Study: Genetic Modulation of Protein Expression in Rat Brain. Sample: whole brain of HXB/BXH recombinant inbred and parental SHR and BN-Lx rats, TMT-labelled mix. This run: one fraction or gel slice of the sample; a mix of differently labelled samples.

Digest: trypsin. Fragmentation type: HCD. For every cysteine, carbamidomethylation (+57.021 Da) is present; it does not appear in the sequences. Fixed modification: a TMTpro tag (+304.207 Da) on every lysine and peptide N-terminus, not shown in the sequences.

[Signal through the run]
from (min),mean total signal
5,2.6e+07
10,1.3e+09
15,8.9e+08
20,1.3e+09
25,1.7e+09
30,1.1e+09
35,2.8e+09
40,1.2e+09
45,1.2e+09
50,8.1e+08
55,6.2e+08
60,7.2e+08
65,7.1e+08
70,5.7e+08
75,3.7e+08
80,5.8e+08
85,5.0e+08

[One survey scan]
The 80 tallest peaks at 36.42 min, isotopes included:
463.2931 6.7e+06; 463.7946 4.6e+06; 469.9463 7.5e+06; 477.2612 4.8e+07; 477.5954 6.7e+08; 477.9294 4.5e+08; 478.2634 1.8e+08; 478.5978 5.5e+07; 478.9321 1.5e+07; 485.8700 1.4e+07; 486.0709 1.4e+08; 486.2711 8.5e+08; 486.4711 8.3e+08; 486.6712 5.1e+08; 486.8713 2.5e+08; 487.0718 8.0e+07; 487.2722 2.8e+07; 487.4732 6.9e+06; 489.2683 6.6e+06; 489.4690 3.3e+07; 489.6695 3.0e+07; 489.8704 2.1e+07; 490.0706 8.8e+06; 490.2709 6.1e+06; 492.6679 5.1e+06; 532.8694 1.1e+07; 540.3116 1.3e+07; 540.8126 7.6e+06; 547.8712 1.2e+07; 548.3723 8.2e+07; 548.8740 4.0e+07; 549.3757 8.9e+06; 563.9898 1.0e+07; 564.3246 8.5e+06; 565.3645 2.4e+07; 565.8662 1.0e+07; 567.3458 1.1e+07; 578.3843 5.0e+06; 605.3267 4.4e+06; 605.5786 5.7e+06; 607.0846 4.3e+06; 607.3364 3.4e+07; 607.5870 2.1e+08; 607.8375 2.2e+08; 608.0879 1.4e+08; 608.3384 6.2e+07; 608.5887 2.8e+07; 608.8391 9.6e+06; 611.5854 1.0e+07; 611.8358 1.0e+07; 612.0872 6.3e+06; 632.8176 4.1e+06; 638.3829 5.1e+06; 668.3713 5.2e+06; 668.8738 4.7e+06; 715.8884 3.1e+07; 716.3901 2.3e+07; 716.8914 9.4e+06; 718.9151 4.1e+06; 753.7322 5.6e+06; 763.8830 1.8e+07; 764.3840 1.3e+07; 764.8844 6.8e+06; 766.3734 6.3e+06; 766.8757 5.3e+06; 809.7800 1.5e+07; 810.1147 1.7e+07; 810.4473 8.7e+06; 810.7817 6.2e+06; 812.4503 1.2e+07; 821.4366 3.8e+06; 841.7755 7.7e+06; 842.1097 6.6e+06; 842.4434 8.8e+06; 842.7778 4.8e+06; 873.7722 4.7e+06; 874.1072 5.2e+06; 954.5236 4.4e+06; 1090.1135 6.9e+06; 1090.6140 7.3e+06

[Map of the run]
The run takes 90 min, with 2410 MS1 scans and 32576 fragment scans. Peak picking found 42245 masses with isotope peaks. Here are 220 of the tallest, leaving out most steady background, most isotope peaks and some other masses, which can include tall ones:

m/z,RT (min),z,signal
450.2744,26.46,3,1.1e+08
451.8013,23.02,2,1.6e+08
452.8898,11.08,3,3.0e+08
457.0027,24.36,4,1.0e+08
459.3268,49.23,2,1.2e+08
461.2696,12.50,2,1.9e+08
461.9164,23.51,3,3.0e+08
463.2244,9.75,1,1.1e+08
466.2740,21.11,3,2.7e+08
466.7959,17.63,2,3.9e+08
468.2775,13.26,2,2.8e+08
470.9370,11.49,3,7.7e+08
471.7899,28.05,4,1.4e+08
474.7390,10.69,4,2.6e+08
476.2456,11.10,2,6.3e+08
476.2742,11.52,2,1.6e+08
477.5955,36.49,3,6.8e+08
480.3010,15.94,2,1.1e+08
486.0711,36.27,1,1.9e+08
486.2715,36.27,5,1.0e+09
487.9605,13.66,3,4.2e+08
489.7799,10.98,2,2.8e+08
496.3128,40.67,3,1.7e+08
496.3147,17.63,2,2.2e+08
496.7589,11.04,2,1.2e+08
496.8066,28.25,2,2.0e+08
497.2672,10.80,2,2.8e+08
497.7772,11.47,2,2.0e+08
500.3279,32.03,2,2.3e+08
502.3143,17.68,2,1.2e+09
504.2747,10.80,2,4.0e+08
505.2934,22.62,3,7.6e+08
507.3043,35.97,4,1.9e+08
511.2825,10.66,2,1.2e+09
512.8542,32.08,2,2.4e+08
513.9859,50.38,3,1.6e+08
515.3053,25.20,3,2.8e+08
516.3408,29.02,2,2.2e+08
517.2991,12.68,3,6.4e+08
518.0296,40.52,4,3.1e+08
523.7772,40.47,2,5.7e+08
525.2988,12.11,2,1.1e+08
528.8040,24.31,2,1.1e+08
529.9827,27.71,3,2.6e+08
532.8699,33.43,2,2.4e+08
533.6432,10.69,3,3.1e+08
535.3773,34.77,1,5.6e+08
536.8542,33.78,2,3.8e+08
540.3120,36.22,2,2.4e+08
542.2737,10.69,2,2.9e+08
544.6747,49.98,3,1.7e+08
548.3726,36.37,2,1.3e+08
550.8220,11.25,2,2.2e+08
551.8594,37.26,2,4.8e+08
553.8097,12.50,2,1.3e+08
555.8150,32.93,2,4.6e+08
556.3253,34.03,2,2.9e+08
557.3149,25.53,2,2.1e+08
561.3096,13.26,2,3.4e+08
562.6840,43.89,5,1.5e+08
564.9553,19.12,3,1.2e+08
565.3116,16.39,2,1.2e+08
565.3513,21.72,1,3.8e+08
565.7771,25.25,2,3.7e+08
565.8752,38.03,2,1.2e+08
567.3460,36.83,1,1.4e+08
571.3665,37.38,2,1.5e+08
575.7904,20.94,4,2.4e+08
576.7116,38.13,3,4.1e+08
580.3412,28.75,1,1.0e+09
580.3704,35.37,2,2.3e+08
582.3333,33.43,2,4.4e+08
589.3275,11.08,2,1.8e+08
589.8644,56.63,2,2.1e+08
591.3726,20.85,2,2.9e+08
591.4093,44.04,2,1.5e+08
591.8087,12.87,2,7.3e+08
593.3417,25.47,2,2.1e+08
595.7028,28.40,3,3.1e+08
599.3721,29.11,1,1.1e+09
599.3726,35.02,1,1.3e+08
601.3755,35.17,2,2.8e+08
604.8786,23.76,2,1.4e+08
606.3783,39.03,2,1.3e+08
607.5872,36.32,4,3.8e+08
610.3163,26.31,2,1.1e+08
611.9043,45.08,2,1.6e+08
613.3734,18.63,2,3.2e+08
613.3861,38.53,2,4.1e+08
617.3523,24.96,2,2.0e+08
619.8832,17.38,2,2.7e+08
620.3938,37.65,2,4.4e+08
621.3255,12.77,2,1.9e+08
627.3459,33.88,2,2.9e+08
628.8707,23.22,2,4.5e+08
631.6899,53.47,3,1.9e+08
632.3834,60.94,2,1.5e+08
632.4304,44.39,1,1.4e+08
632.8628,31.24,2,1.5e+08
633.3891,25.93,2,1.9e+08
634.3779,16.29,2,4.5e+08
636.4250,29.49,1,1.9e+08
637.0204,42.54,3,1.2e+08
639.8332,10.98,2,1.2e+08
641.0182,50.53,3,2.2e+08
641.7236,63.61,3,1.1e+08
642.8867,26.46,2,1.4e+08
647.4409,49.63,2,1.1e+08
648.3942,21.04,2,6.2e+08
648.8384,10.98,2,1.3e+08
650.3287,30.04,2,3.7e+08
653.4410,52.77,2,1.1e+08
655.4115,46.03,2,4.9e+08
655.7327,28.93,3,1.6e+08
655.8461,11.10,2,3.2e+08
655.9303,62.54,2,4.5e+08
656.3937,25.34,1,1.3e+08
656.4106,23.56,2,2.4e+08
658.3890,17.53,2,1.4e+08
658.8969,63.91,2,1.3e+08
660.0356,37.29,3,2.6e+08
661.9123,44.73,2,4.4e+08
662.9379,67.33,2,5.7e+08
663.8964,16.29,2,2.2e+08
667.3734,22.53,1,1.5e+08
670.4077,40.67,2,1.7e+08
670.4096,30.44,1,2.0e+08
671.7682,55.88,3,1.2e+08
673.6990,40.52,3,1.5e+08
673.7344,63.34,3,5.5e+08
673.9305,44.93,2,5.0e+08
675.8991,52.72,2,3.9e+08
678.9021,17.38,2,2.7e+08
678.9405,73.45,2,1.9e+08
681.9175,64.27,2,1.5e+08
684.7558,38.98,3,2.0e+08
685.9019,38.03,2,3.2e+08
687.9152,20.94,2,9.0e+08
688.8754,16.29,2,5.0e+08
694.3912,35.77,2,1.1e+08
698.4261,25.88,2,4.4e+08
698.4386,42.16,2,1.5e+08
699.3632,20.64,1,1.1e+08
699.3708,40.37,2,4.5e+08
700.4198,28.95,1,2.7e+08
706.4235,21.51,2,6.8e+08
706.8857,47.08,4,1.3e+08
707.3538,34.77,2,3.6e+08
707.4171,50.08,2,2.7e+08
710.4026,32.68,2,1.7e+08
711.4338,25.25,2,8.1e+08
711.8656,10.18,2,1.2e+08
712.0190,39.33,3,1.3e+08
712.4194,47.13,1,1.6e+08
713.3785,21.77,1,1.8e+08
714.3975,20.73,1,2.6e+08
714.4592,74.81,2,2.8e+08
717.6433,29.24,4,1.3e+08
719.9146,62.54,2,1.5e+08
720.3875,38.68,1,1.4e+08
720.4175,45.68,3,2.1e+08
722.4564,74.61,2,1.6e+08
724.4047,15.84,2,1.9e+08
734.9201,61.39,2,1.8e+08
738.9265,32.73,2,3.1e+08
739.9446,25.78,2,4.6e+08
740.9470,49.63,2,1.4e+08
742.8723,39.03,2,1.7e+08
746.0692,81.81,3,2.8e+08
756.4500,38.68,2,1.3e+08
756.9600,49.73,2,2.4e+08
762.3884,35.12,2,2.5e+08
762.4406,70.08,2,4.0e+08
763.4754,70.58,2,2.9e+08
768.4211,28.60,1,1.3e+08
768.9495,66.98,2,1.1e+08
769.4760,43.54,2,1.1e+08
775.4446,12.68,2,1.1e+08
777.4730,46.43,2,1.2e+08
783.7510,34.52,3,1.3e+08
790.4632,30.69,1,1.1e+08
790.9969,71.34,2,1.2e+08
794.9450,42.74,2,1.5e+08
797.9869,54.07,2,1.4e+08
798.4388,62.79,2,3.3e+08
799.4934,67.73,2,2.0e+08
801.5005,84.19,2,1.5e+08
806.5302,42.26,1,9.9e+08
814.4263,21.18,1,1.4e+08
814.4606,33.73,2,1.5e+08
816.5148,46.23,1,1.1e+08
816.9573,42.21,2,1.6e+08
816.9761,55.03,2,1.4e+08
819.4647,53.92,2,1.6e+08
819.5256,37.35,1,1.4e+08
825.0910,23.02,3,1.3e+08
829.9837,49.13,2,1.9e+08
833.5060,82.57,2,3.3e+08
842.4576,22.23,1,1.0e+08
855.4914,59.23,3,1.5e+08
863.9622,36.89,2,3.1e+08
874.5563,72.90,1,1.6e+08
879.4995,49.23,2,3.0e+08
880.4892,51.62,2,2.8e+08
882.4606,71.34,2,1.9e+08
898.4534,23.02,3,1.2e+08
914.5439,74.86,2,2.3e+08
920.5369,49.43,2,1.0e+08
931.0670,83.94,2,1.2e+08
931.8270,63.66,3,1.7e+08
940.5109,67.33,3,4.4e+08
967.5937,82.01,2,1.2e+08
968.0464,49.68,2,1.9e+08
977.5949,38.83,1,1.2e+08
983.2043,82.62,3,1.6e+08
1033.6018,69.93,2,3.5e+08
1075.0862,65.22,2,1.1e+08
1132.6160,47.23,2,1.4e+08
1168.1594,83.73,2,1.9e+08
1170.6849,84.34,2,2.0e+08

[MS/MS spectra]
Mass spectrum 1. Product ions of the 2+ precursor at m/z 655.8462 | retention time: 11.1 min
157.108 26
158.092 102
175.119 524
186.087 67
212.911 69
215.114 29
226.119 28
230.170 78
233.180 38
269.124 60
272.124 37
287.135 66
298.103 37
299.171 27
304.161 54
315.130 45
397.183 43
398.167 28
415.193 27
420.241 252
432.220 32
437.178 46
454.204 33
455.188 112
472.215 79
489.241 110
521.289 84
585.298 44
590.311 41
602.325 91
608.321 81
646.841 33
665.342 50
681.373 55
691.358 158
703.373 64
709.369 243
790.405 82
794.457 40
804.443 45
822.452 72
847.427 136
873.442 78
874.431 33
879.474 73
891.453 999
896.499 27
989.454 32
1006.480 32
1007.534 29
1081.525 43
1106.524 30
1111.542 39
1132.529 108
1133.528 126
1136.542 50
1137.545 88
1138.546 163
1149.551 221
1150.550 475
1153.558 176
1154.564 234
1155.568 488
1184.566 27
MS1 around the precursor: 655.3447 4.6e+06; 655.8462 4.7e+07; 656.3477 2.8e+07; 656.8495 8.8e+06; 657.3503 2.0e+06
Marked peaks:
- y1 +R, 175.119
- y2 +E, 304.161
- y3 +Q, 432.220
- y4 +G, 489.241
- y5 +I, 602.325
- y6 +T, 703.373
- y7 +S, 790.405
- y8 +T, 891.453
- b1 +D, 420.241
- b2 +T, 521.289
- b3 +S, 608.321
- b4 +T, 709.369
- b5 +I, 822.452
- b6 +G, 879.474
- b7 +Q, 1007.534
- y1-H2O, 157.108
- y1-NH3, 158.092
- y2-NH3, 287.135
- y3-NH3, 415.193
- y4-NH3, 472.215
- y5-NH3, 585.298
- y8-H2O, 873.442
- y8-NH3, 874.431
- b3-H2O, 590.311
- b4-H2O, 691.358
- b5-H2O, 804.443
- a4, 681.373
- a5, 794.457
- prec-H2O^2+, 646.841
- internal GQ, 186.087
- internal IGQ, 299.171
- internal GQE, 315.130
Assignment: DTSTIGQER - confident, 99%
Source protein: Spectrin beta chain, non-erythrocytic 2 (Sptbn2, Q9QWN8)

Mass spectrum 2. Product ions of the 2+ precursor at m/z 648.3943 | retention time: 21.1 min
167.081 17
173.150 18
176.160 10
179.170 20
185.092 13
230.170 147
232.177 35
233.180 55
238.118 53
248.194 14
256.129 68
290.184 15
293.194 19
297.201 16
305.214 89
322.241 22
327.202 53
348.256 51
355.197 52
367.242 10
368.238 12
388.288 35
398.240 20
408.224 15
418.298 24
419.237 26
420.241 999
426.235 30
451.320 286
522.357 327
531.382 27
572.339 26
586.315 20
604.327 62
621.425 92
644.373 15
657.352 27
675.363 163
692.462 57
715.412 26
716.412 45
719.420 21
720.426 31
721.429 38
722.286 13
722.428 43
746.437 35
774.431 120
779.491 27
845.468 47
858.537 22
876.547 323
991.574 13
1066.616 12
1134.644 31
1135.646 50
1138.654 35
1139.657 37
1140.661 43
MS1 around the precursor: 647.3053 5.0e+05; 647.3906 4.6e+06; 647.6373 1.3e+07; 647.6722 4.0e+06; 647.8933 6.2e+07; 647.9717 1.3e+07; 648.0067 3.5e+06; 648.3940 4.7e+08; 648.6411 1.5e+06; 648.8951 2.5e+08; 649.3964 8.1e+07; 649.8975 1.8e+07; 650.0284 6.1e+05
Marked peaks:
- y1 +K, 451.320
- y2 +A, 522.357
- y3 +V, 621.425
- y4 +A, 692.462
- y5 +S, 779.491
- y6 +P, 876.547
- b1 +D, 420.241
- b3 +PS, 604.327
- b4 +A, 675.363
- b5 +V, 774.431
- b6 +A, 845.468
- y6-H2O, 858.537
- b3-H2O, 586.315
- b4-H2O, 657.352
- a5, 746.437
- internal PS-H2O, 167.081
- internal PS, 185.092
- internal PSA-H2O, 238.118
- internal PSA, 256.129
- internal PSAV, 355.197
- internal PSAVA, 426.235
- tag ion, 305.214
Assignment: DPSAVAK - confident, 99%
Source protein: Glucose-6-phosphate isomerase (Gpi, Q6P6V0)

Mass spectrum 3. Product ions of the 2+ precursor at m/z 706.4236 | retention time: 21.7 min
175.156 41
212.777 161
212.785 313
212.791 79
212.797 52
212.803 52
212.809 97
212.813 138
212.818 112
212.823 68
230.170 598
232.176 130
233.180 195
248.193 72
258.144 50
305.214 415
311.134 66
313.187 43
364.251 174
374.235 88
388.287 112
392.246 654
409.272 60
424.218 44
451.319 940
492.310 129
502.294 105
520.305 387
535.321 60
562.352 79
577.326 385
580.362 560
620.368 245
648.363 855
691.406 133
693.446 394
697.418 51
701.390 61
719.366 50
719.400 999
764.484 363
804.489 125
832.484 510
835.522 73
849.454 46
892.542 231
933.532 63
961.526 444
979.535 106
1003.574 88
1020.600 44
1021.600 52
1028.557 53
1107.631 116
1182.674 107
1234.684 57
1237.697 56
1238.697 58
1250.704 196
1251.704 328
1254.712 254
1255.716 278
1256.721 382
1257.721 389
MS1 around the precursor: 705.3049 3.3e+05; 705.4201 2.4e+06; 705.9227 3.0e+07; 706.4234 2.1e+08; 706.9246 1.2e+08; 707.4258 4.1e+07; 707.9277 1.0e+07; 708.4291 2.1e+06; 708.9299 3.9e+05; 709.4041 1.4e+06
Marked peaks:
- y1 +K, 451.319
- y2 +E, 580.362
- y3 +L, 693.446
- y4 +A, 764.484
- y5 +A, 835.522
- y6 +G, 892.542
- y7 +Q, 1020.600
- b1 +S, 392.246
- b2 +Q, 520.305
- b3 +G, 577.326
- b4 +A, 648.363
- b5 +A, 719.400
- b6 +L, 832.484
- b7 +E, 961.526
- y2-H2O, 562.352
- y4-NH3^2+, 374.235
- y7-NH3, 1003.574
- b2-H2O, 502.294
- b5-H2O, 701.390
- a1, 364.251
- a2, 492.310
- a4, 620.368
- a5, 691.406
- a6, 804.489
- a7, 933.532
- prec-H2O^2+, 697.418
- internal GAAL, 313.187
- tag ion, 305.214
- y7 iso1, 1021.600
Assignment: SQGAALEK - confident, 99%
Source protein: Malate dehydrogenase, cytoplasmic (Mdh1, O88989)

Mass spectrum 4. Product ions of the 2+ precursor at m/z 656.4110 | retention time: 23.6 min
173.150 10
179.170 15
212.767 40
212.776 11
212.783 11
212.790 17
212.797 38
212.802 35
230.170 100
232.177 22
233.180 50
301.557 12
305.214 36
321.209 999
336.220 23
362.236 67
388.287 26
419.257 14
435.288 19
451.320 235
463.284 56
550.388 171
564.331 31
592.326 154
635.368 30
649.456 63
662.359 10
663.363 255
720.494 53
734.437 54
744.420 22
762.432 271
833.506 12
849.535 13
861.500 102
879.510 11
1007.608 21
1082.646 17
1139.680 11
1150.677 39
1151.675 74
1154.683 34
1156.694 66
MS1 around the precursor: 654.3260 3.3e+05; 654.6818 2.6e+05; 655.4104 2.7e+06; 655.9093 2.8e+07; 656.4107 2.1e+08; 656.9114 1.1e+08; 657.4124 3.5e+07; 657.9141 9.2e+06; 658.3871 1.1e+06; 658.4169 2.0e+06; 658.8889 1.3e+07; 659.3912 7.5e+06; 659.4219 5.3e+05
Marked peaks:
- y1 +K, 451.320
- y2 +V, 550.388
- y3 +V, 649.456
- y4 +A, 720.494
- y5 +E, 849.535
- b1 +G, 362.236
- b2 +T, 463.284
- b3 +E, 592.326
- b4 +A, 663.363
- b5 +V, 762.432
- b6 +V, 861.500
- b5-H2O, 744.420
- a2, 435.288
- a3, 564.331
- a4, 635.368
- a5, 734.437
- a6, 833.506
- tag ion, 305.214
Assignment: GTEAVVK - confident, 99%
Source protein: Plasma membrane calcium-transporting ATPase 2 (Atp2b2, P11506)

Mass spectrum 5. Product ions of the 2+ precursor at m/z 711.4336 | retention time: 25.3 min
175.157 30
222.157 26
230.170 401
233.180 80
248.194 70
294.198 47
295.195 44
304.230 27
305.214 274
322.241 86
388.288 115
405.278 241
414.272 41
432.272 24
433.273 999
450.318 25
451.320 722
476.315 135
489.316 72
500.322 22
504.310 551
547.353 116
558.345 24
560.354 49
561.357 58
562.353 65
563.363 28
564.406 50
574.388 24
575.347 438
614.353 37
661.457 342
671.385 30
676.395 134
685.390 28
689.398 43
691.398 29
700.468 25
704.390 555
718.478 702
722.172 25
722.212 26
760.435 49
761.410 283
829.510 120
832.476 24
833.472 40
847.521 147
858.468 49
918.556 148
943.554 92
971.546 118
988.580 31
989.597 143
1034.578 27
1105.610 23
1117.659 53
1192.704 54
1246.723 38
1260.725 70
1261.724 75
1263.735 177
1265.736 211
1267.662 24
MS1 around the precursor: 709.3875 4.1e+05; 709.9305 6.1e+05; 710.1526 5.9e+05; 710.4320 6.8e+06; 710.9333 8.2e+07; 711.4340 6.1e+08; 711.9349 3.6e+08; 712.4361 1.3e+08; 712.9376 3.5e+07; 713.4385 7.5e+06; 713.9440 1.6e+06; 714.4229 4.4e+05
Marked peaks:
- y1 +K, 451.320
- y2 +L, 564.406
- y3 +P, 661.457
- y4 +G, 718.478
- y5 +E, 847.521
- y6 +A, 918.556
- y7 +A, 989.597
- b1 +Q, 433.273
- b2 +A, 504.310
- b3 +A, 575.347
- b4 +E, 704.390
- b5 +G, 761.410
- b6 +P, 858.468
- b7 +L, 971.546
- y4-H2O, 700.468
- y5-H2O, 829.510
- a1, 405.278
- a2, 476.315
- a3, 547.353
- a4, 676.395
- a7, 943.554
- tag ion, 305.214
Assignment: QAAEGPLK - confident, 99%
Source protein: Glyceraldehyde-3-phosphate dehydrogenase (Gapdh, P04797)

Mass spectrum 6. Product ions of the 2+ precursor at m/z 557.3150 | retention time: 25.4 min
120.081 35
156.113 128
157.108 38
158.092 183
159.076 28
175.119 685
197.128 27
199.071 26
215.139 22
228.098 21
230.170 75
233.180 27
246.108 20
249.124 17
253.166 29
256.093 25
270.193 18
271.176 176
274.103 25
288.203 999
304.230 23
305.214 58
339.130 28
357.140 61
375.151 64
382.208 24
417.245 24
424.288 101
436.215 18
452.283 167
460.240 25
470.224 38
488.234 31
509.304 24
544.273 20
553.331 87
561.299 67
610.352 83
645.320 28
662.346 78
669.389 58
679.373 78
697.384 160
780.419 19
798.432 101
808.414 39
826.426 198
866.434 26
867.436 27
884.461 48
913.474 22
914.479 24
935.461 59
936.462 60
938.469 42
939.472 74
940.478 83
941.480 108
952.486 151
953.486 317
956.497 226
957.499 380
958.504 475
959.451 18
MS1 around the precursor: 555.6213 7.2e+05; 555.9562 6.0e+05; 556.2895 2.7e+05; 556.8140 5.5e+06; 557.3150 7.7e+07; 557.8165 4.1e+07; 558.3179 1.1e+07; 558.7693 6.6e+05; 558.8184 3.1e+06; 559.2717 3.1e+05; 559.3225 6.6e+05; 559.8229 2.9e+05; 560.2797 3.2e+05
Marked peaks:
- y1 +R, 175.119
- y2 +I, 288.203
- y3 +E, 417.245
- y5 +GS, 561.299
- y6 +T, 662.346
- b1 +F, 452.283
- b2 +T, 553.331
- b3 +G, 610.352
- b4 +S, 697.384
- b5 +E, 826.426
- y1-H2O, 157.108
- y1-NH3, 158.092
- y2-H2O, 270.193
- y2-NH3, 271.176
- y5-NH3, 544.273
- y6-NH3, 645.320
- b4-H2O, 679.373
- b5-H2O, 808.414
- a1, 424.288
- a4, 669.389
- a5, 798.432
- internal TG, 159.076
- internal TGS-H2O, 228.098
- internal TGS, 246.108
- internal GSE-H2O, 256.093
- internal GSE, 274.103
- internal TGSE, 375.151
- immonium F, 120.081
- tag ion, 305.214
Assignment: FTGSEIR - confident, 99%
Source protein: Cytochrome b-c1 complex subunit 1, mitochondrial (Uqcrc1, Q68FY0) (or a close relative)

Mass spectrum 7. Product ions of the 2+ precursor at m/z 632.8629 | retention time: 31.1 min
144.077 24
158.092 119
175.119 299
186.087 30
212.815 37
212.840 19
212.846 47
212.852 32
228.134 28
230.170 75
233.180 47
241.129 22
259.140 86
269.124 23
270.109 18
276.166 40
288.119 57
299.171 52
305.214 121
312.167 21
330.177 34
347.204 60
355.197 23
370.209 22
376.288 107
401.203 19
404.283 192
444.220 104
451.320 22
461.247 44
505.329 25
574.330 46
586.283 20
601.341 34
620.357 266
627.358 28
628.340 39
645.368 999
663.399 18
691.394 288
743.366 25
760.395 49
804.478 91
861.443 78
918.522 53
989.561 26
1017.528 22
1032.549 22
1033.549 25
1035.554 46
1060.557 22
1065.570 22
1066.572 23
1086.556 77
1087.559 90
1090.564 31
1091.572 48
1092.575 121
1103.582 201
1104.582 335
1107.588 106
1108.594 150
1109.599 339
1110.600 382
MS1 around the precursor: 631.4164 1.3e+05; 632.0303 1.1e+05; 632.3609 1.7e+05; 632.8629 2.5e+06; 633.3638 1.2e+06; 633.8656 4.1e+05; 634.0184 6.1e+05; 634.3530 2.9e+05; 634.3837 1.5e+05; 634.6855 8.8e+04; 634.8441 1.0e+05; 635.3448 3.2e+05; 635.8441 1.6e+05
Marked peaks:
- y1 +R, 175.119
- y2 +T, 276.166
- y3 +A, 347.204
- y4 +N, 461.247
- y5 +L, 574.330
- y6 +A, 645.368
- y7 +D, 760.395
- y8 +T, 861.443
- b1 +V, 404.283
- b2 +T, 505.329
- b3 +D, 620.357
- b4 +A, 691.394
- b5 +L, 804.478
- b6 +N, 918.522
- b7 +A, 989.561
- y1-NH3, 158.092
- y2-NH3, 259.140
- y3-NH3, 330.177
- y4-NH3, 444.220
- y6-H2O, 627.358
- y6-NH3, 628.340
- y7-NH3, 743.366
- a1, 376.288
- a4, 663.399
- internal NA, 186.087
- internal LN, 228.134
- internal TDA-H2O, 270.109
- internal TDA, 288.119
- internal ALN, 299.171
- internal ALNA, 370.209
- internal TDAL, 401.203
- tag ion, 305.214
Assignment: VTDALNATR - confident, 99%
Source protein: 60 kDa heat shock protein, mitochondrial (Hspd1, P63039)

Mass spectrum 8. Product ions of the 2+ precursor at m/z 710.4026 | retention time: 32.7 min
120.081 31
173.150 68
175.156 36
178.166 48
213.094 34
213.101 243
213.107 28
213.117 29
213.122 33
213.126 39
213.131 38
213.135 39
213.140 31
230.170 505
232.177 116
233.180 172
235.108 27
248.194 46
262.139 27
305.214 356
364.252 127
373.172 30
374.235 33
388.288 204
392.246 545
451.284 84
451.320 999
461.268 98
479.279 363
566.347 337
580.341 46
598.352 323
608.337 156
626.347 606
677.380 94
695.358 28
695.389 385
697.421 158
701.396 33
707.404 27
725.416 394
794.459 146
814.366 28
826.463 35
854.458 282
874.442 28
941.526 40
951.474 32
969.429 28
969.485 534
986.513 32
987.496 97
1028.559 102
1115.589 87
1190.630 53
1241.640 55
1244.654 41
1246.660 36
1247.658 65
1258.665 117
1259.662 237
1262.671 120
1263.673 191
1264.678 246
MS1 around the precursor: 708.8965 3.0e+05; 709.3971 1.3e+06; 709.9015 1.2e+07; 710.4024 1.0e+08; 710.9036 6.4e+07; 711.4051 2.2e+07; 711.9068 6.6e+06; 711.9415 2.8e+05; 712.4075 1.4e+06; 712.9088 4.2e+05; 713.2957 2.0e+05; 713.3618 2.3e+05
Marked peaks:
- y1 +K, 451.320
- y2 +D, 566.347
- y3 +E, 695.389
- y4 +V, 794.459
- y5 +F, 941.526
- y6 +S, 1028.559
- b1 +S, 392.246
- b2 +S, 479.279
- b3 +F, 626.347
- b4 +V, 725.416
- b5 +E, 854.458
- b6 +D, 969.485
- y3-H2O, 677.380
- b2-H2O, 461.268
- b3-H2O, 608.337
- b4-H2O, 707.404
- b6-H2O, 951.474
- a1, 364.252
- a2, 451.284
- a3, 598.352
- a4, 697.421
- a5, 826.463
- prec-H2O^2+, 701.396
- internal SF, 235.108
- immonium F, 120.081
- tag ion, 305.214
Assignment: SSFVEDK - confident, 99%
Source protein: Microtubule-associated protein 1A (Map1a, P34926)

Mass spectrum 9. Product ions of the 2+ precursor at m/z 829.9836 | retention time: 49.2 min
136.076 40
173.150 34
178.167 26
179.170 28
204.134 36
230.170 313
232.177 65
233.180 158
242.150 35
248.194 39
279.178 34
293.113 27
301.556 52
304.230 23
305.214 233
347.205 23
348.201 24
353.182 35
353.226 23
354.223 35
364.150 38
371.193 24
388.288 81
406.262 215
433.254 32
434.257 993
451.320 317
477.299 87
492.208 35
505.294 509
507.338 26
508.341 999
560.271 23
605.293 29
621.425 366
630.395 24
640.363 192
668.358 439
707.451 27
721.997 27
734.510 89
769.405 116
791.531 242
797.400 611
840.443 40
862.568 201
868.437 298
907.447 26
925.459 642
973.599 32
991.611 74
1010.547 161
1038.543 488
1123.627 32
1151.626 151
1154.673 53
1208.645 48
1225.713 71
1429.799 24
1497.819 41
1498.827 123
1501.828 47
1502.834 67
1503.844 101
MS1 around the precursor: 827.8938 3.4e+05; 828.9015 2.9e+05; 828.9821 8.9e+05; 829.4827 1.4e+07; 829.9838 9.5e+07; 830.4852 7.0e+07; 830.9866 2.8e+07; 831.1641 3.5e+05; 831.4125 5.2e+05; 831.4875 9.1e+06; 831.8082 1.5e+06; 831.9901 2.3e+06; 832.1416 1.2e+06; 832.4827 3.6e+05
Marked peaks:
- y1 +K, 451.320
- y2 +G, 508.341
- y3 +I, 621.425
- y4 +L, 734.510
- y5 +G, 791.531
- y6 +A, 862.568
- y7 +E, 991.611
- y8 +Y, 1154.673
- y9 +A, 1225.713
- b1 +E, 434.257
- b2 +A, 505.294
- b3 +Y, 668.358
- b4 +E, 797.400
- b5 +A, 868.437
- b6 +G, 925.459
- b7 +L, 1038.543
- b8 +I, 1151.626
- b9 +G, 1208.645
- y7-H2O, 973.599
- b6-H2O, 907.447
- a1, 406.262
- a2, 477.299
- a3, 640.363
- a4, 769.405
- a5, 840.443
- a7, 1010.547
- a8, 1123.627
- internal AGL, 242.150
- internal YE, 293.113
- internal AYE, 364.150
- internal EAGL, 371.193
- immonium Y, 136.076
- tag ion, 305.214
Assignment: EAYEAGLIGK - confident, 99%
Source protein: NADH dehydrogenase [ubiquinone] flavoprotein 1, mitochondrial (Ndufv1, A0A8I6ALF5)

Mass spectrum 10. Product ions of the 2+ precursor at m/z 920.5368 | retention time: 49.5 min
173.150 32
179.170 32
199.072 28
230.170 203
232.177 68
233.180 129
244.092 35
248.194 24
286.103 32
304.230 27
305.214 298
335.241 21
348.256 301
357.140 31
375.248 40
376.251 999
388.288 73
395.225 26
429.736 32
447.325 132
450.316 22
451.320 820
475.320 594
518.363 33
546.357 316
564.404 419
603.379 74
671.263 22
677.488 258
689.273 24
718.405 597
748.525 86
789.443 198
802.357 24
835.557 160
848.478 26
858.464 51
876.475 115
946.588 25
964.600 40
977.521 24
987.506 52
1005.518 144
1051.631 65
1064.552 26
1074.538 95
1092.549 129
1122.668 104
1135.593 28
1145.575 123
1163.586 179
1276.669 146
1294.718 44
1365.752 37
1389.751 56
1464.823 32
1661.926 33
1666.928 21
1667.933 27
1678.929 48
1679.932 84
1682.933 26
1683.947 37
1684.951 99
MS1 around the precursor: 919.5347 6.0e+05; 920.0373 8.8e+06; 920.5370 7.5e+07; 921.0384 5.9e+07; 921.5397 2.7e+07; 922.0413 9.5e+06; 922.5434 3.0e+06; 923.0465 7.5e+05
Marked peaks:
- y1 +K, 451.320
- y2 +L, 564.404
- y3 +L, 677.488
- y4 +A, 748.525
- y5 +S, 835.557
- y6 +E, 964.600
- y7 +S, 1051.631
- y8 +A, 1122.668
- y10 +GD, 1294.718
- y11 +A, 1365.752
- y12 +V, 1464.823
- b1 +A, 376.251
- b2 +V, 475.320
- b3 +A, 546.357
- b4 +G, 603.379
- b5 +D, 718.405
- b6 +A, 789.443
- b7 +S, 876.475
- b8 +E, 1005.518
- b9 +S, 1092.549
- b10 +A, 1163.586
- b11 +L, 1276.669
- b12 +L, 1389.751
- y6-H2O, 946.588
- b7-H2O, 858.464
- b8-H2O, 987.506
- b9-H2O, 1074.538
- b10-H2O, 1145.575
- a1, 348.256
- a2, 447.325
- a3, 518.363
- a7, 848.478
- a8, 977.521
- a9, 1064.552
- a10, 1135.593
- internal AGD, 244.092
- tag ion, 305.214
Assignment: AVAGDASESALLK - confident, 99%
Source protein: Sodium/potassium-transporting ATPase subunit alpha-1 (Atp1a1, P06685)

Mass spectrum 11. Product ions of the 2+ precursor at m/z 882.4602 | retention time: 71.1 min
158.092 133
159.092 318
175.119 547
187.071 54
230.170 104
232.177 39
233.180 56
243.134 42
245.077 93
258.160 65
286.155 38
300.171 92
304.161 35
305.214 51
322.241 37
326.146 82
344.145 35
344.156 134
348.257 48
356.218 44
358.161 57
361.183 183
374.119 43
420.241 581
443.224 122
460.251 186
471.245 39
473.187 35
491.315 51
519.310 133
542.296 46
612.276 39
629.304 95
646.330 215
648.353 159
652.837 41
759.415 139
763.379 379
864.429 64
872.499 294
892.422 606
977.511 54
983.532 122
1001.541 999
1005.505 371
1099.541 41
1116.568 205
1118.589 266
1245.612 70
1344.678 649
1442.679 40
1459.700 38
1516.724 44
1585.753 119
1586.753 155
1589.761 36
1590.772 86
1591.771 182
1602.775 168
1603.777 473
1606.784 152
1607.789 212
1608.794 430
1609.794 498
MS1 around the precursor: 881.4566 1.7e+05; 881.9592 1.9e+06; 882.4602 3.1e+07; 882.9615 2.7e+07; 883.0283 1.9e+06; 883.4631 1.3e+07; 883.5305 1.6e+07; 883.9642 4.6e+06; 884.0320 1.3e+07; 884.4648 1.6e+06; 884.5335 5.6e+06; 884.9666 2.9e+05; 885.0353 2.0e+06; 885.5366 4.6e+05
Marked peaks:
- y1 +R, 175.119
- y2 +E, 304.161
- y3 +G, 361.183
- y4 +V, 460.251
- y5 +W, 646.330
- y6 +L, 759.415
- y7 +I, 872.499
- y8 +E, 1001.541
- y9 +D, 1116.568
- y10 +E, 1245.612
- y11 +V, 1344.678
- b1 +D, 420.241
- b2 +V, 519.310
- b3 +E, 648.353
- b4 +D, 763.379
- b5 +E, 892.422
- b6 +I, 1005.505
- b7 +L, 1118.589
- y1-NH3, 158.092
- y2-H2O, 286.155
- y3-NH3, 344.156
- y4-NH3, 443.224
- y5-NH3, 629.304
- y8-H2O, 983.532
- y9-NH3, 1099.541
- a2, 491.315
- a5, 864.429
- a6, 977.511
- internal GE, 187.071
- internal EI, 243.134
- internal ED, 245.077
- internal LW, 300.171
- internal VED, 344.145
- internal EIL, 356.218
- internal DEI, 358.161
- internal EDE, 374.119
- internal DEIL, 471.245
- internal VEDE, 473.187
- internal EILW, 542.296
- immonium W, 159.092
- tag ion, 305.214
Assignment: DVEDEILWVGER - confident, 99%
Source protein: Spectrin beta chain (Sptbn1, A6JQC5)

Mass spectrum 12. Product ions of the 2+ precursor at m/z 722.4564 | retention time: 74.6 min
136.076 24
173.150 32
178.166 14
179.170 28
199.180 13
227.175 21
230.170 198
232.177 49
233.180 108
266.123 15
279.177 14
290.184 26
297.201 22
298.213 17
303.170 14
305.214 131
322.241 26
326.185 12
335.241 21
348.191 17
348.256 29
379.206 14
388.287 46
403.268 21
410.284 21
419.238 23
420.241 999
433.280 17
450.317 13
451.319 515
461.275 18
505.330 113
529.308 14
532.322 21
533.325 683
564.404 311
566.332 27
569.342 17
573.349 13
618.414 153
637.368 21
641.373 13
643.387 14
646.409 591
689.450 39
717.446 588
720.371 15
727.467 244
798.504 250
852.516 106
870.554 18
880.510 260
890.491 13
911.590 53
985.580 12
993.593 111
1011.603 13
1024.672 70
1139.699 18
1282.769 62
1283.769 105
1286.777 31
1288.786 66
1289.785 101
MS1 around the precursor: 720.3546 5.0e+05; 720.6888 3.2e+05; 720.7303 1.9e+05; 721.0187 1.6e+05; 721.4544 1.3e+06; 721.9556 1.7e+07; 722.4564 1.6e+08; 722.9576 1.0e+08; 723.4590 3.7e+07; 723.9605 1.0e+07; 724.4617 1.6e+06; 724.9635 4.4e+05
Marked peaks:
- y1 +K, 451.319
- y2 +I, 564.404
- y4 +FS, 798.504
- y5 +L, 911.590
- y6 +L, 1024.672
- b1 +D, 420.241
- b2 +L, 533.325
- b3 +L, 646.409
- b5 +FS, 880.510
- b6 +I, 993.593
- a2, 505.330
- a3, 618.414
- a5, 852.516
- internal LL-CO, 199.180
- internal LL, 227.175
- internal LFS, 348.191
- internal LLFS, 461.275
- tag ion, 305.214
Assignment: DLLFSIK - probable, 85%
Source protein: RCG37539, isoform CRA_b (rCG_37539, A6KIC2)

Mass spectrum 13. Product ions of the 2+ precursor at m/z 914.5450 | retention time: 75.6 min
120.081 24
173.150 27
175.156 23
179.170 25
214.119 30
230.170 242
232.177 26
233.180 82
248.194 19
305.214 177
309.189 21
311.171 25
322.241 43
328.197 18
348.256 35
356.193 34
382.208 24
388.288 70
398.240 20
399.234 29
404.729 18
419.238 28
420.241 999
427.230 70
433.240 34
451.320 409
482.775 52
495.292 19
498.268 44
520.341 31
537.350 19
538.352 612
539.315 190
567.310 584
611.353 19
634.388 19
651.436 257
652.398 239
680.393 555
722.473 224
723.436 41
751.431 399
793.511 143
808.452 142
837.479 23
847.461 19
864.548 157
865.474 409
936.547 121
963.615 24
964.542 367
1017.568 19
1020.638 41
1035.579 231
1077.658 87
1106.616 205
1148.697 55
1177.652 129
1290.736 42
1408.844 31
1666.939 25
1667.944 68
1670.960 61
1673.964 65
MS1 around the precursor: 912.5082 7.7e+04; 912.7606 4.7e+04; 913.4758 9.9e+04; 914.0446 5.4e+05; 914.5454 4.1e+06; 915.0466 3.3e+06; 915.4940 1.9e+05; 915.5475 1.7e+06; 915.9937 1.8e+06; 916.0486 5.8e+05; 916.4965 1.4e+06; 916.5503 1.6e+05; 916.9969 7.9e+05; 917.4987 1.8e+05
Marked peaks:
- y1 +K, 451.320
- y2 +S, 538.352
- y3 +I, 651.436
- y4 +A, 722.473
- y5 +A, 793.511
- y6 +A, 864.548
- y7 +V, 963.615
- y8 +G, 1020.638
- y9 +G, 1077.658
- y10 +A, 1148.697
- y12 +FL, 1408.844
- b1 +D, 420.241
- b2 +F, 567.310
- b3 +L, 680.393
- b4 +A, 751.431
- b5 +G, 808.452
- b6 +G, 865.474
- b7 +V, 964.542
- b8 +A, 1035.579
- b9 +A, 1106.616
- b10 +A, 1177.652
- b11 +I, 1290.736
- y2-H2O, 520.341
- b6-H2O, 847.461
- b8-H2O, 1017.568
- a2, 539.315
- a3, 652.398
- a4, 723.436
- a6, 837.479
- a7, 936.547
- internal GGV, 214.119
- immonium F, 120.081
- tag ion, 305.214
Assignment: DFLAGGVAAAISK - confident, 99%
Source protein: ADP/ATP translocase 2 (Slc25a5, Q09073)

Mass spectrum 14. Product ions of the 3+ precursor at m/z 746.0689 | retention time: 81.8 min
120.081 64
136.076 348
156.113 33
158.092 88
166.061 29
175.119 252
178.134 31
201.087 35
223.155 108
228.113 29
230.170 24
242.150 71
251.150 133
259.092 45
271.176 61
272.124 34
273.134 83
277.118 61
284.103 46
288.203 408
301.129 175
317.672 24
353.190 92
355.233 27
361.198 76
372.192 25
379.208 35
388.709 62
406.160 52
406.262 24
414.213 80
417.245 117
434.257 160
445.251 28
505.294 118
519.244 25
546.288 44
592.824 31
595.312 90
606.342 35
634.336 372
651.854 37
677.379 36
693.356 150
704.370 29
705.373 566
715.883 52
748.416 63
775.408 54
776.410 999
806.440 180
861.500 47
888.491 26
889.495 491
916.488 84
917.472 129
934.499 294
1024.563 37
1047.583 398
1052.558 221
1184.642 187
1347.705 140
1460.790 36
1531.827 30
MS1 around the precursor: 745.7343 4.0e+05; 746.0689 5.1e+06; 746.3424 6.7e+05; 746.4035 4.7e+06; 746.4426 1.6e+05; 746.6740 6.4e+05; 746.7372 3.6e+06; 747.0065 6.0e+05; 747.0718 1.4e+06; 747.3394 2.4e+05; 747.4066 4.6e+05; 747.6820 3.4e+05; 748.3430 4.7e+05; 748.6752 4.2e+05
Marked peaks:
- y1 +R, 175.119
- y2 +L, 288.203
- y3 +E, 417.245
- y4 +E, 546.288
- y5 +F, 693.356
- y6 +L, 806.440
- y7 +Q, 934.499
- y8 +L, 1047.583
- y9 +H, 1184.642
- y9^2+, 592.824
- y10 +Y, 1347.705
- y11 +I, 1460.790
- y12 +A, 1531.827
- b1 +E, 434.257
- b2 +A, 505.294
- b3 +E, 634.336
- b4 +A, 705.373
- b5 +A, 776.410
- b6 +I, 889.495
- b7 +Y, 1052.558
- b8^2+ +H, 595.312
- b9^2+ +L, 651.854
- b10^2+ +Q, 715.883
- y1-NH3, 158.092
- y2-NH3, 271.176
- y7-H2O, 916.488
- y7-NH3, 917.472
- a1, 406.262
- a3, 606.342
- a4, 677.379
- a5, 748.416
- a6, 861.500
- a7, 1024.563
- internal AE, 201.087
- internal HL-CO, 223.155
- internal LQ, 242.150
- internal HL, 251.150
- internal EE, 259.092
- internal AEA, 272.124
- internal YH-CO, 273.134
- internal FE, 277.118
- internal YH, 301.129
- internal LQL, 355.233
- internal HLQ, 379.208
- internal FEE, 406.160
- internal IYH, 414.213
- internal LFEE, 519.244
- immonium F, 120.081
- immonium Y, 136.076
Assignment: EAEAAIYHLQLFEELR - confident, 99%
Source protein: a variant or close relative of Pyruvate kinase PKM (Pkm, P11980)

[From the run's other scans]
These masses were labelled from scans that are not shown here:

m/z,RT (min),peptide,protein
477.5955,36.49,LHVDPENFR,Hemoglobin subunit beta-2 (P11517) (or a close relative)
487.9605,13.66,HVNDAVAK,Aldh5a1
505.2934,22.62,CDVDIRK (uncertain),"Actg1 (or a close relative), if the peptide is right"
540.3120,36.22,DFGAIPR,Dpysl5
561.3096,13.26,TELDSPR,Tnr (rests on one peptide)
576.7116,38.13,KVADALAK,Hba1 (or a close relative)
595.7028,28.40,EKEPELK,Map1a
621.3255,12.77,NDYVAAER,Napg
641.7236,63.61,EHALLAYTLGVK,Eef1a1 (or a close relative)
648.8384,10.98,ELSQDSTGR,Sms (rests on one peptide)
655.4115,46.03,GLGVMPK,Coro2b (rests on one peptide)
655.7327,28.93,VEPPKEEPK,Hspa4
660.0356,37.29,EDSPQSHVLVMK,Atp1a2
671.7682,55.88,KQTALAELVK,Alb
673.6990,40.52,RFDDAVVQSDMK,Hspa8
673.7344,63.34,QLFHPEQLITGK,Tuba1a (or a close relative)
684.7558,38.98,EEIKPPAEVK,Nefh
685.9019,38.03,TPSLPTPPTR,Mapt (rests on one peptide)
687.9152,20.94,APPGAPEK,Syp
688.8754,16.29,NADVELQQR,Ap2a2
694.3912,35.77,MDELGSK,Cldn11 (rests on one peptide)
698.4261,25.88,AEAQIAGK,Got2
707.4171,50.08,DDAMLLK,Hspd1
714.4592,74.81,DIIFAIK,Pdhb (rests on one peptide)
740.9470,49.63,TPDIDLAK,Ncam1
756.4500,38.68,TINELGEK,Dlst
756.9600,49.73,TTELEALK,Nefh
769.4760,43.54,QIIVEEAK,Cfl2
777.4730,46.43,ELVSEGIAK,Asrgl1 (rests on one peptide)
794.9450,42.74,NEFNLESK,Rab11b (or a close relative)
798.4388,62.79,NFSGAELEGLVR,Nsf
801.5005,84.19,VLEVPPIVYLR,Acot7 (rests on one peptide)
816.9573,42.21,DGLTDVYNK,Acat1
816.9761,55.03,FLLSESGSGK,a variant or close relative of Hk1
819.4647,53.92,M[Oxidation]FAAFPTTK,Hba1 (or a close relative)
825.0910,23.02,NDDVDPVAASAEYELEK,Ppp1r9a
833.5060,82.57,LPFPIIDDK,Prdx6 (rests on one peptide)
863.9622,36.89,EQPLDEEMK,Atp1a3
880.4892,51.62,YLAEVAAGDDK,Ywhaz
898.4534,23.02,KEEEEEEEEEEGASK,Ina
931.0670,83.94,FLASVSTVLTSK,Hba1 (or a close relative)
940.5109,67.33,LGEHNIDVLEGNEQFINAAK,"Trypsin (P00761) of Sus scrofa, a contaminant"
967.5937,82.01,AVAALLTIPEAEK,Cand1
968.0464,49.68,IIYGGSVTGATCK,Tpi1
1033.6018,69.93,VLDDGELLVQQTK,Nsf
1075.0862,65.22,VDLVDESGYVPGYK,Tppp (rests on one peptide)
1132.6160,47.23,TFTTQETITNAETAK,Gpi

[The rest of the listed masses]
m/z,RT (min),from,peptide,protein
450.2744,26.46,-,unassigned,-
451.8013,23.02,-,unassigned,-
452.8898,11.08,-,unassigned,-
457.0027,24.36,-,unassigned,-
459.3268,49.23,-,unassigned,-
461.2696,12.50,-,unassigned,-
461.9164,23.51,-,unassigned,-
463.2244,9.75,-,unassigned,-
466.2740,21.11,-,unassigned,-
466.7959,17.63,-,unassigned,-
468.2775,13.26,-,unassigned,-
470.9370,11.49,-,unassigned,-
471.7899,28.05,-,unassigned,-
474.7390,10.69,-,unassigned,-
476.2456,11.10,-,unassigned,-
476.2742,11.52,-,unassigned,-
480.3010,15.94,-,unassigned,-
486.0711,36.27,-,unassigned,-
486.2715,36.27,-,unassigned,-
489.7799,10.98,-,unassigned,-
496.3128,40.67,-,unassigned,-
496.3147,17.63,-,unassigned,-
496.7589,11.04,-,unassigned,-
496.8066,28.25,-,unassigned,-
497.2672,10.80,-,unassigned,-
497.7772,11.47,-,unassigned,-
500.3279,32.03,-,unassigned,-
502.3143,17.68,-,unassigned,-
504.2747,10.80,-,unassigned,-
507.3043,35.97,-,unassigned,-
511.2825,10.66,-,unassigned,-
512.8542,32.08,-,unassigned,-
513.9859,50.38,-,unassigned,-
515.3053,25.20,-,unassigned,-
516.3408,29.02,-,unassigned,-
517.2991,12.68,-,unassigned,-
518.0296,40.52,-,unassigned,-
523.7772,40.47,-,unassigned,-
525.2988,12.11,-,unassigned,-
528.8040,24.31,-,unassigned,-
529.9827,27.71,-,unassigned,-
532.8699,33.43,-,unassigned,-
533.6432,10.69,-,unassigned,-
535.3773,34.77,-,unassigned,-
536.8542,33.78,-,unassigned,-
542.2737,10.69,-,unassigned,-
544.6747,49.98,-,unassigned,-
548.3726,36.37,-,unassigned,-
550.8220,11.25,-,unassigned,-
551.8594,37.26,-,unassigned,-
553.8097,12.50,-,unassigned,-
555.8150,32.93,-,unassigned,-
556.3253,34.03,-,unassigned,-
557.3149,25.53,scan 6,FTGSEIR,Uqcrc1 (or a close relative)
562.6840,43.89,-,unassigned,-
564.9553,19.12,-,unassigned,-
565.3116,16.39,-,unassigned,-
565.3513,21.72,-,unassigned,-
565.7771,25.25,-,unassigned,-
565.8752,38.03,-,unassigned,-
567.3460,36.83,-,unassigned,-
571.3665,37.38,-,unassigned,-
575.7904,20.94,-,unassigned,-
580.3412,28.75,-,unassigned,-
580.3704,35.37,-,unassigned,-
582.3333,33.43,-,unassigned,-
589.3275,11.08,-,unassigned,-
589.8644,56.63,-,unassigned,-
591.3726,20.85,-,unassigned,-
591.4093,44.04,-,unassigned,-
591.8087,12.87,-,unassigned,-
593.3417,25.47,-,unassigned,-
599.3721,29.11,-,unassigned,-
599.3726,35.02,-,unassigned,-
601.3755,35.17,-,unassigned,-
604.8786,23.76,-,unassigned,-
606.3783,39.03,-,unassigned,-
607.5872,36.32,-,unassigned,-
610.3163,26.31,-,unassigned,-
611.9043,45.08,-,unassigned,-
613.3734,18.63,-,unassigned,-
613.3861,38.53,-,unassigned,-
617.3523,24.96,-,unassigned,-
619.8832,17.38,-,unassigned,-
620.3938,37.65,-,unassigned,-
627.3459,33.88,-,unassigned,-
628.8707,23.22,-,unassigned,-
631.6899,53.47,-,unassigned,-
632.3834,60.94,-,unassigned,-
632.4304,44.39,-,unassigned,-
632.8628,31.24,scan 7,VTDALNATR,Hspd1
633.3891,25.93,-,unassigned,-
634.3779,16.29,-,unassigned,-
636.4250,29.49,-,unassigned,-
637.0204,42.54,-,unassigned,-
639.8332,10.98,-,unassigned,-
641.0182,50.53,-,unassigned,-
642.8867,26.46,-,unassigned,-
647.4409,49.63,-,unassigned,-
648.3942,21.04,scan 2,DPSAVAK,Gpi
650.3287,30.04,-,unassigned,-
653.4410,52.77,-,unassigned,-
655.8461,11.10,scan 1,DTSTIGQER,Sptbn2
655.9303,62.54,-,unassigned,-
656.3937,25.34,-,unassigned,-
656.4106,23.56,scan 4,GTEAVVK,Atp2b2
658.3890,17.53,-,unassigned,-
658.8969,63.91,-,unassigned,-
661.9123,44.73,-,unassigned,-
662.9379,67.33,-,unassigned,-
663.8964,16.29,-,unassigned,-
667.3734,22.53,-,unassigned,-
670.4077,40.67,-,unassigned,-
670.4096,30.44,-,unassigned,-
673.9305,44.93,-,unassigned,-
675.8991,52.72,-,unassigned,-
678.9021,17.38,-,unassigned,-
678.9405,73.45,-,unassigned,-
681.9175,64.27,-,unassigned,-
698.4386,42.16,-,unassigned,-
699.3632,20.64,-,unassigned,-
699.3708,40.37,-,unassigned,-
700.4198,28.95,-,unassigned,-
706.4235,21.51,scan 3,SQGAALEK,Mdh1
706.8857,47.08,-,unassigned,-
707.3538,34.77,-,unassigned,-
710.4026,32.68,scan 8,SSFVEDK,Map1a
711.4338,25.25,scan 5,QAAEGPLK,Gapdh
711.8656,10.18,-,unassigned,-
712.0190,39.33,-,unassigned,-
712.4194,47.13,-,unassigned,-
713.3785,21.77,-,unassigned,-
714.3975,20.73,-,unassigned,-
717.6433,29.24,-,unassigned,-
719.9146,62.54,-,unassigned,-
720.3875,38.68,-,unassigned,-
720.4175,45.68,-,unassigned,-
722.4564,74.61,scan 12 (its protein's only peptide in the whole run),DLLFSIK,"RCG37539, isoform CRA_b (A6KIC2) (rests on one peptide)"
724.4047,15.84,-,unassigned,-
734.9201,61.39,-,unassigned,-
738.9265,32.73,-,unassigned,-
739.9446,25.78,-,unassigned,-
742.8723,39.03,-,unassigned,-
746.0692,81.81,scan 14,EAEAAIYHLQLFEELR,a variant or close relative of Pkm
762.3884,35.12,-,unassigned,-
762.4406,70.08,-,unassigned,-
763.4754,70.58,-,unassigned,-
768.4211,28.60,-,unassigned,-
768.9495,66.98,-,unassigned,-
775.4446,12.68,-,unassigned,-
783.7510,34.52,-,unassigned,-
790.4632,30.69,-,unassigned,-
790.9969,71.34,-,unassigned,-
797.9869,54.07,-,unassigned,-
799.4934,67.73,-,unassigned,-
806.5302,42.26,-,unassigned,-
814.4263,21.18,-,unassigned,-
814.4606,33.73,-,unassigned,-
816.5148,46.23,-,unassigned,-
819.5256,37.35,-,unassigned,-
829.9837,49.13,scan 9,EAYEAGLIGK,Ndufv1
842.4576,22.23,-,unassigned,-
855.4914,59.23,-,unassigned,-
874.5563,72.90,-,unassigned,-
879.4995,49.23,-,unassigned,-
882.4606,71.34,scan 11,DVEDEILWVGER,Sptbn1
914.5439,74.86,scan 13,DFLAGGVAAAISK,Slc25a5
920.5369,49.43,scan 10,AVAGDASESALLK,Atp1a1
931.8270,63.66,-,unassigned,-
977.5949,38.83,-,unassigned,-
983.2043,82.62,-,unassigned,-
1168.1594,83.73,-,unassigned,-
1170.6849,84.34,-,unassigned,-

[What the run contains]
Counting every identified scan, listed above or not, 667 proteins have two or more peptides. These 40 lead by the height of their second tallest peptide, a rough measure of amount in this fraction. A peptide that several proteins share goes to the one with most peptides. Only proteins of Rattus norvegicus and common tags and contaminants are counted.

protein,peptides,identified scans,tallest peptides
"Vesicle-fusing ATPase (Nsf, Q9QUL6)",5,20,3.5e+08 3.3e+08 5.4e+07
"Tubulin beta-3 chain (Tubb3, Q4QRB4)",9,30,8.5e+08 2.4e+08 2.6e+07
"Neurofilament heavy polypeptide (Nefh, P16884)",3,10,2.4e+08 2.0e+08 4.1e+07
"Microtubule-associated protein 1A (Map1a, P34926)",12,26,3.1e+08 1.7e+08 1.1e+08
"Hemoglobin subunit alpha-1/2 (Hba1, P01946)",5,13,4.1e+08 1.6e+08 1.2e+08
"60 kDa heat shock protein, mitochondrial (Hspd1, P63039)",3,10,2.7e+08 1.5e+08 8.5e+06
"Glucose-6-phosphate isomerase (Gpi, Q6P6V0)",3,16,6.2e+08 1.4e+08 3.0e+06
"Dihydropyrimidinase-related protein 2 (Dpysl2, P47942) (or a close relative)",4,20,1.4e+08 1.1e+08 7.4e+07
"Alpha-internexin (Ina, P23565)",7,25,1.2e+08 1.0e+08 4.7e+07
"Spectrin beta chain (Sptbn1, A6JQC5)",12,19,1.9e+08 1.0e+08 7.7e+07
"Pyruvate kinase PKM (Pkm, P11980)",4,11,2.8e+08 9.7e+07 1.1e+06
"Clathrin heavy chain 1 (Cltc, P11442)",9,17,4.4e+08 8.4e+07 2.4e+07
"Contactin-1 (Cntn1, Q63198)",5,15,1.3e+08 8.1e+07 5.3e+07
"Heat shock protein HSP 90-beta (Hsp90ab1, P34058)",5,15,2.7e+08 7.8e+07 6.3e+07
"Alpha-synuclein (Snca, P37377)",3,11,7.3e+08 7.7e+07 1.1e+07
"Plasma membrane calcium-transporting ATPase 2 (Atp2b2, P11506)",4,6,2.4e+08 7.7e+07 2.0e+06
"Sodium/potassium-transporting ATPase subunit alpha-1 (Atp1a1, P06685)",3,10,1.0e+08 6.8e+07 3.2e+05
"Sodium/potassium-transporting ATPase subunit alpha-3 (Atp1a3, P06687)",9,41,3.1e+08 6.4e+07 5.9e+07
"Triosephosphate isomerase (Tpi1, P48500)",3,10,1.9e+08 6.3e+07 3.8e+05
"14-3-3 protein zeta/delta (Ywhaz, P63102)",7,35,2.8e+08 6.0e+07 2.8e+07
"Plectin (Plec, P30427)",13,16,8.0e+07 6.0e+07 1.0e+07
"Non-selective voltage-gated ion channel VDAC3 (Vdac3, Q9R1Z0)",2,7,6.8e+07 6.0e+07
"Cytoplasmic FMR1-interacting protein (Cyfip2, A0A0G2JT63)",2,6,6.5e+07 5.5e+07
"Programmed cell death 6-interacting protein (Pdcd6ip, Q9QZA2)",5,10,5.6e+07 5.1e+07 1.6e+07
"Peripheral plasma membrane protein CASK (Cask, Q62915)",4,8,7.5e+07 5.1e+07 2.7e+07
"Syntaxin-binding protein 1 (Stxbp1, P61765)",6,15,5.1e+07 5.0e+07 1.1e+07
"V-type proton ATPase catalytic subunit A (Atp6v1a, A0A1W2Q641)",4,9,5.4e+07 4.6e+07 2.9e+06
"Glyceraldehyde-3-phosphate dehydrogenase (Gapdh, P04797)",5,13,8.1e+08 4.4e+07 4.6e+06
"Albumin (Alb, P02770)",13,23,1.2e+08 4.2e+07 1.0e+07
"T-complex protein 1 subunit epsilon (Cct5, Q68FQ0)",2,6,5.9e+07 4.0e+07
"Alpha-enolase (Eno1, P04764)",7,17,8.6e+07 3.8e+07 3.5e+06
"1-phosphatidylinositol 4,5-bisphosphate phosphodiesterase beta-1 (Plcb1, P10687)",5,11,4.5e+07 3.8e+07 7.1e+06
"MICOS complex subunit Mic60 (Immt, Q3KR86)",3,7,6.7e+07 3.8e+07 1.7e+07
"Spectrin alpha chain, non-erythrocytic 1 (Sptan1, P16086)",19,47,6.2e+07 3.6e+07 3.1e+07
"ATP synthase F(1) complex subunit alpha, mitochondrial (Atp5f1a, P15999)",8,30,4.7e+08 3.5e+07 8.4e+06
"Myelin basic protein (Mbp, P02688)",6,36,4.6e+07 3.4e+07 3.2e+07
"Actin, cytoplasmic 2 (Actg1, P63259)",10,32,7.6e+08 3.1e+07 1.6e+07
"Myosin-10 (Myh10, Q9JLT0)",5,11,3.8e+07 3.1e+07 1.0e+07
"Malate dehydrogenase, cytoplasmic (Mdh1, O88989)",4,17,6.8e+08 3.0e+07 7.3e+05
"Dihydropyrimidinase-related protein 5 (Dpysl5, Q9JHU0)",5,9,2.4e+08 3.0e+07 1.1e+07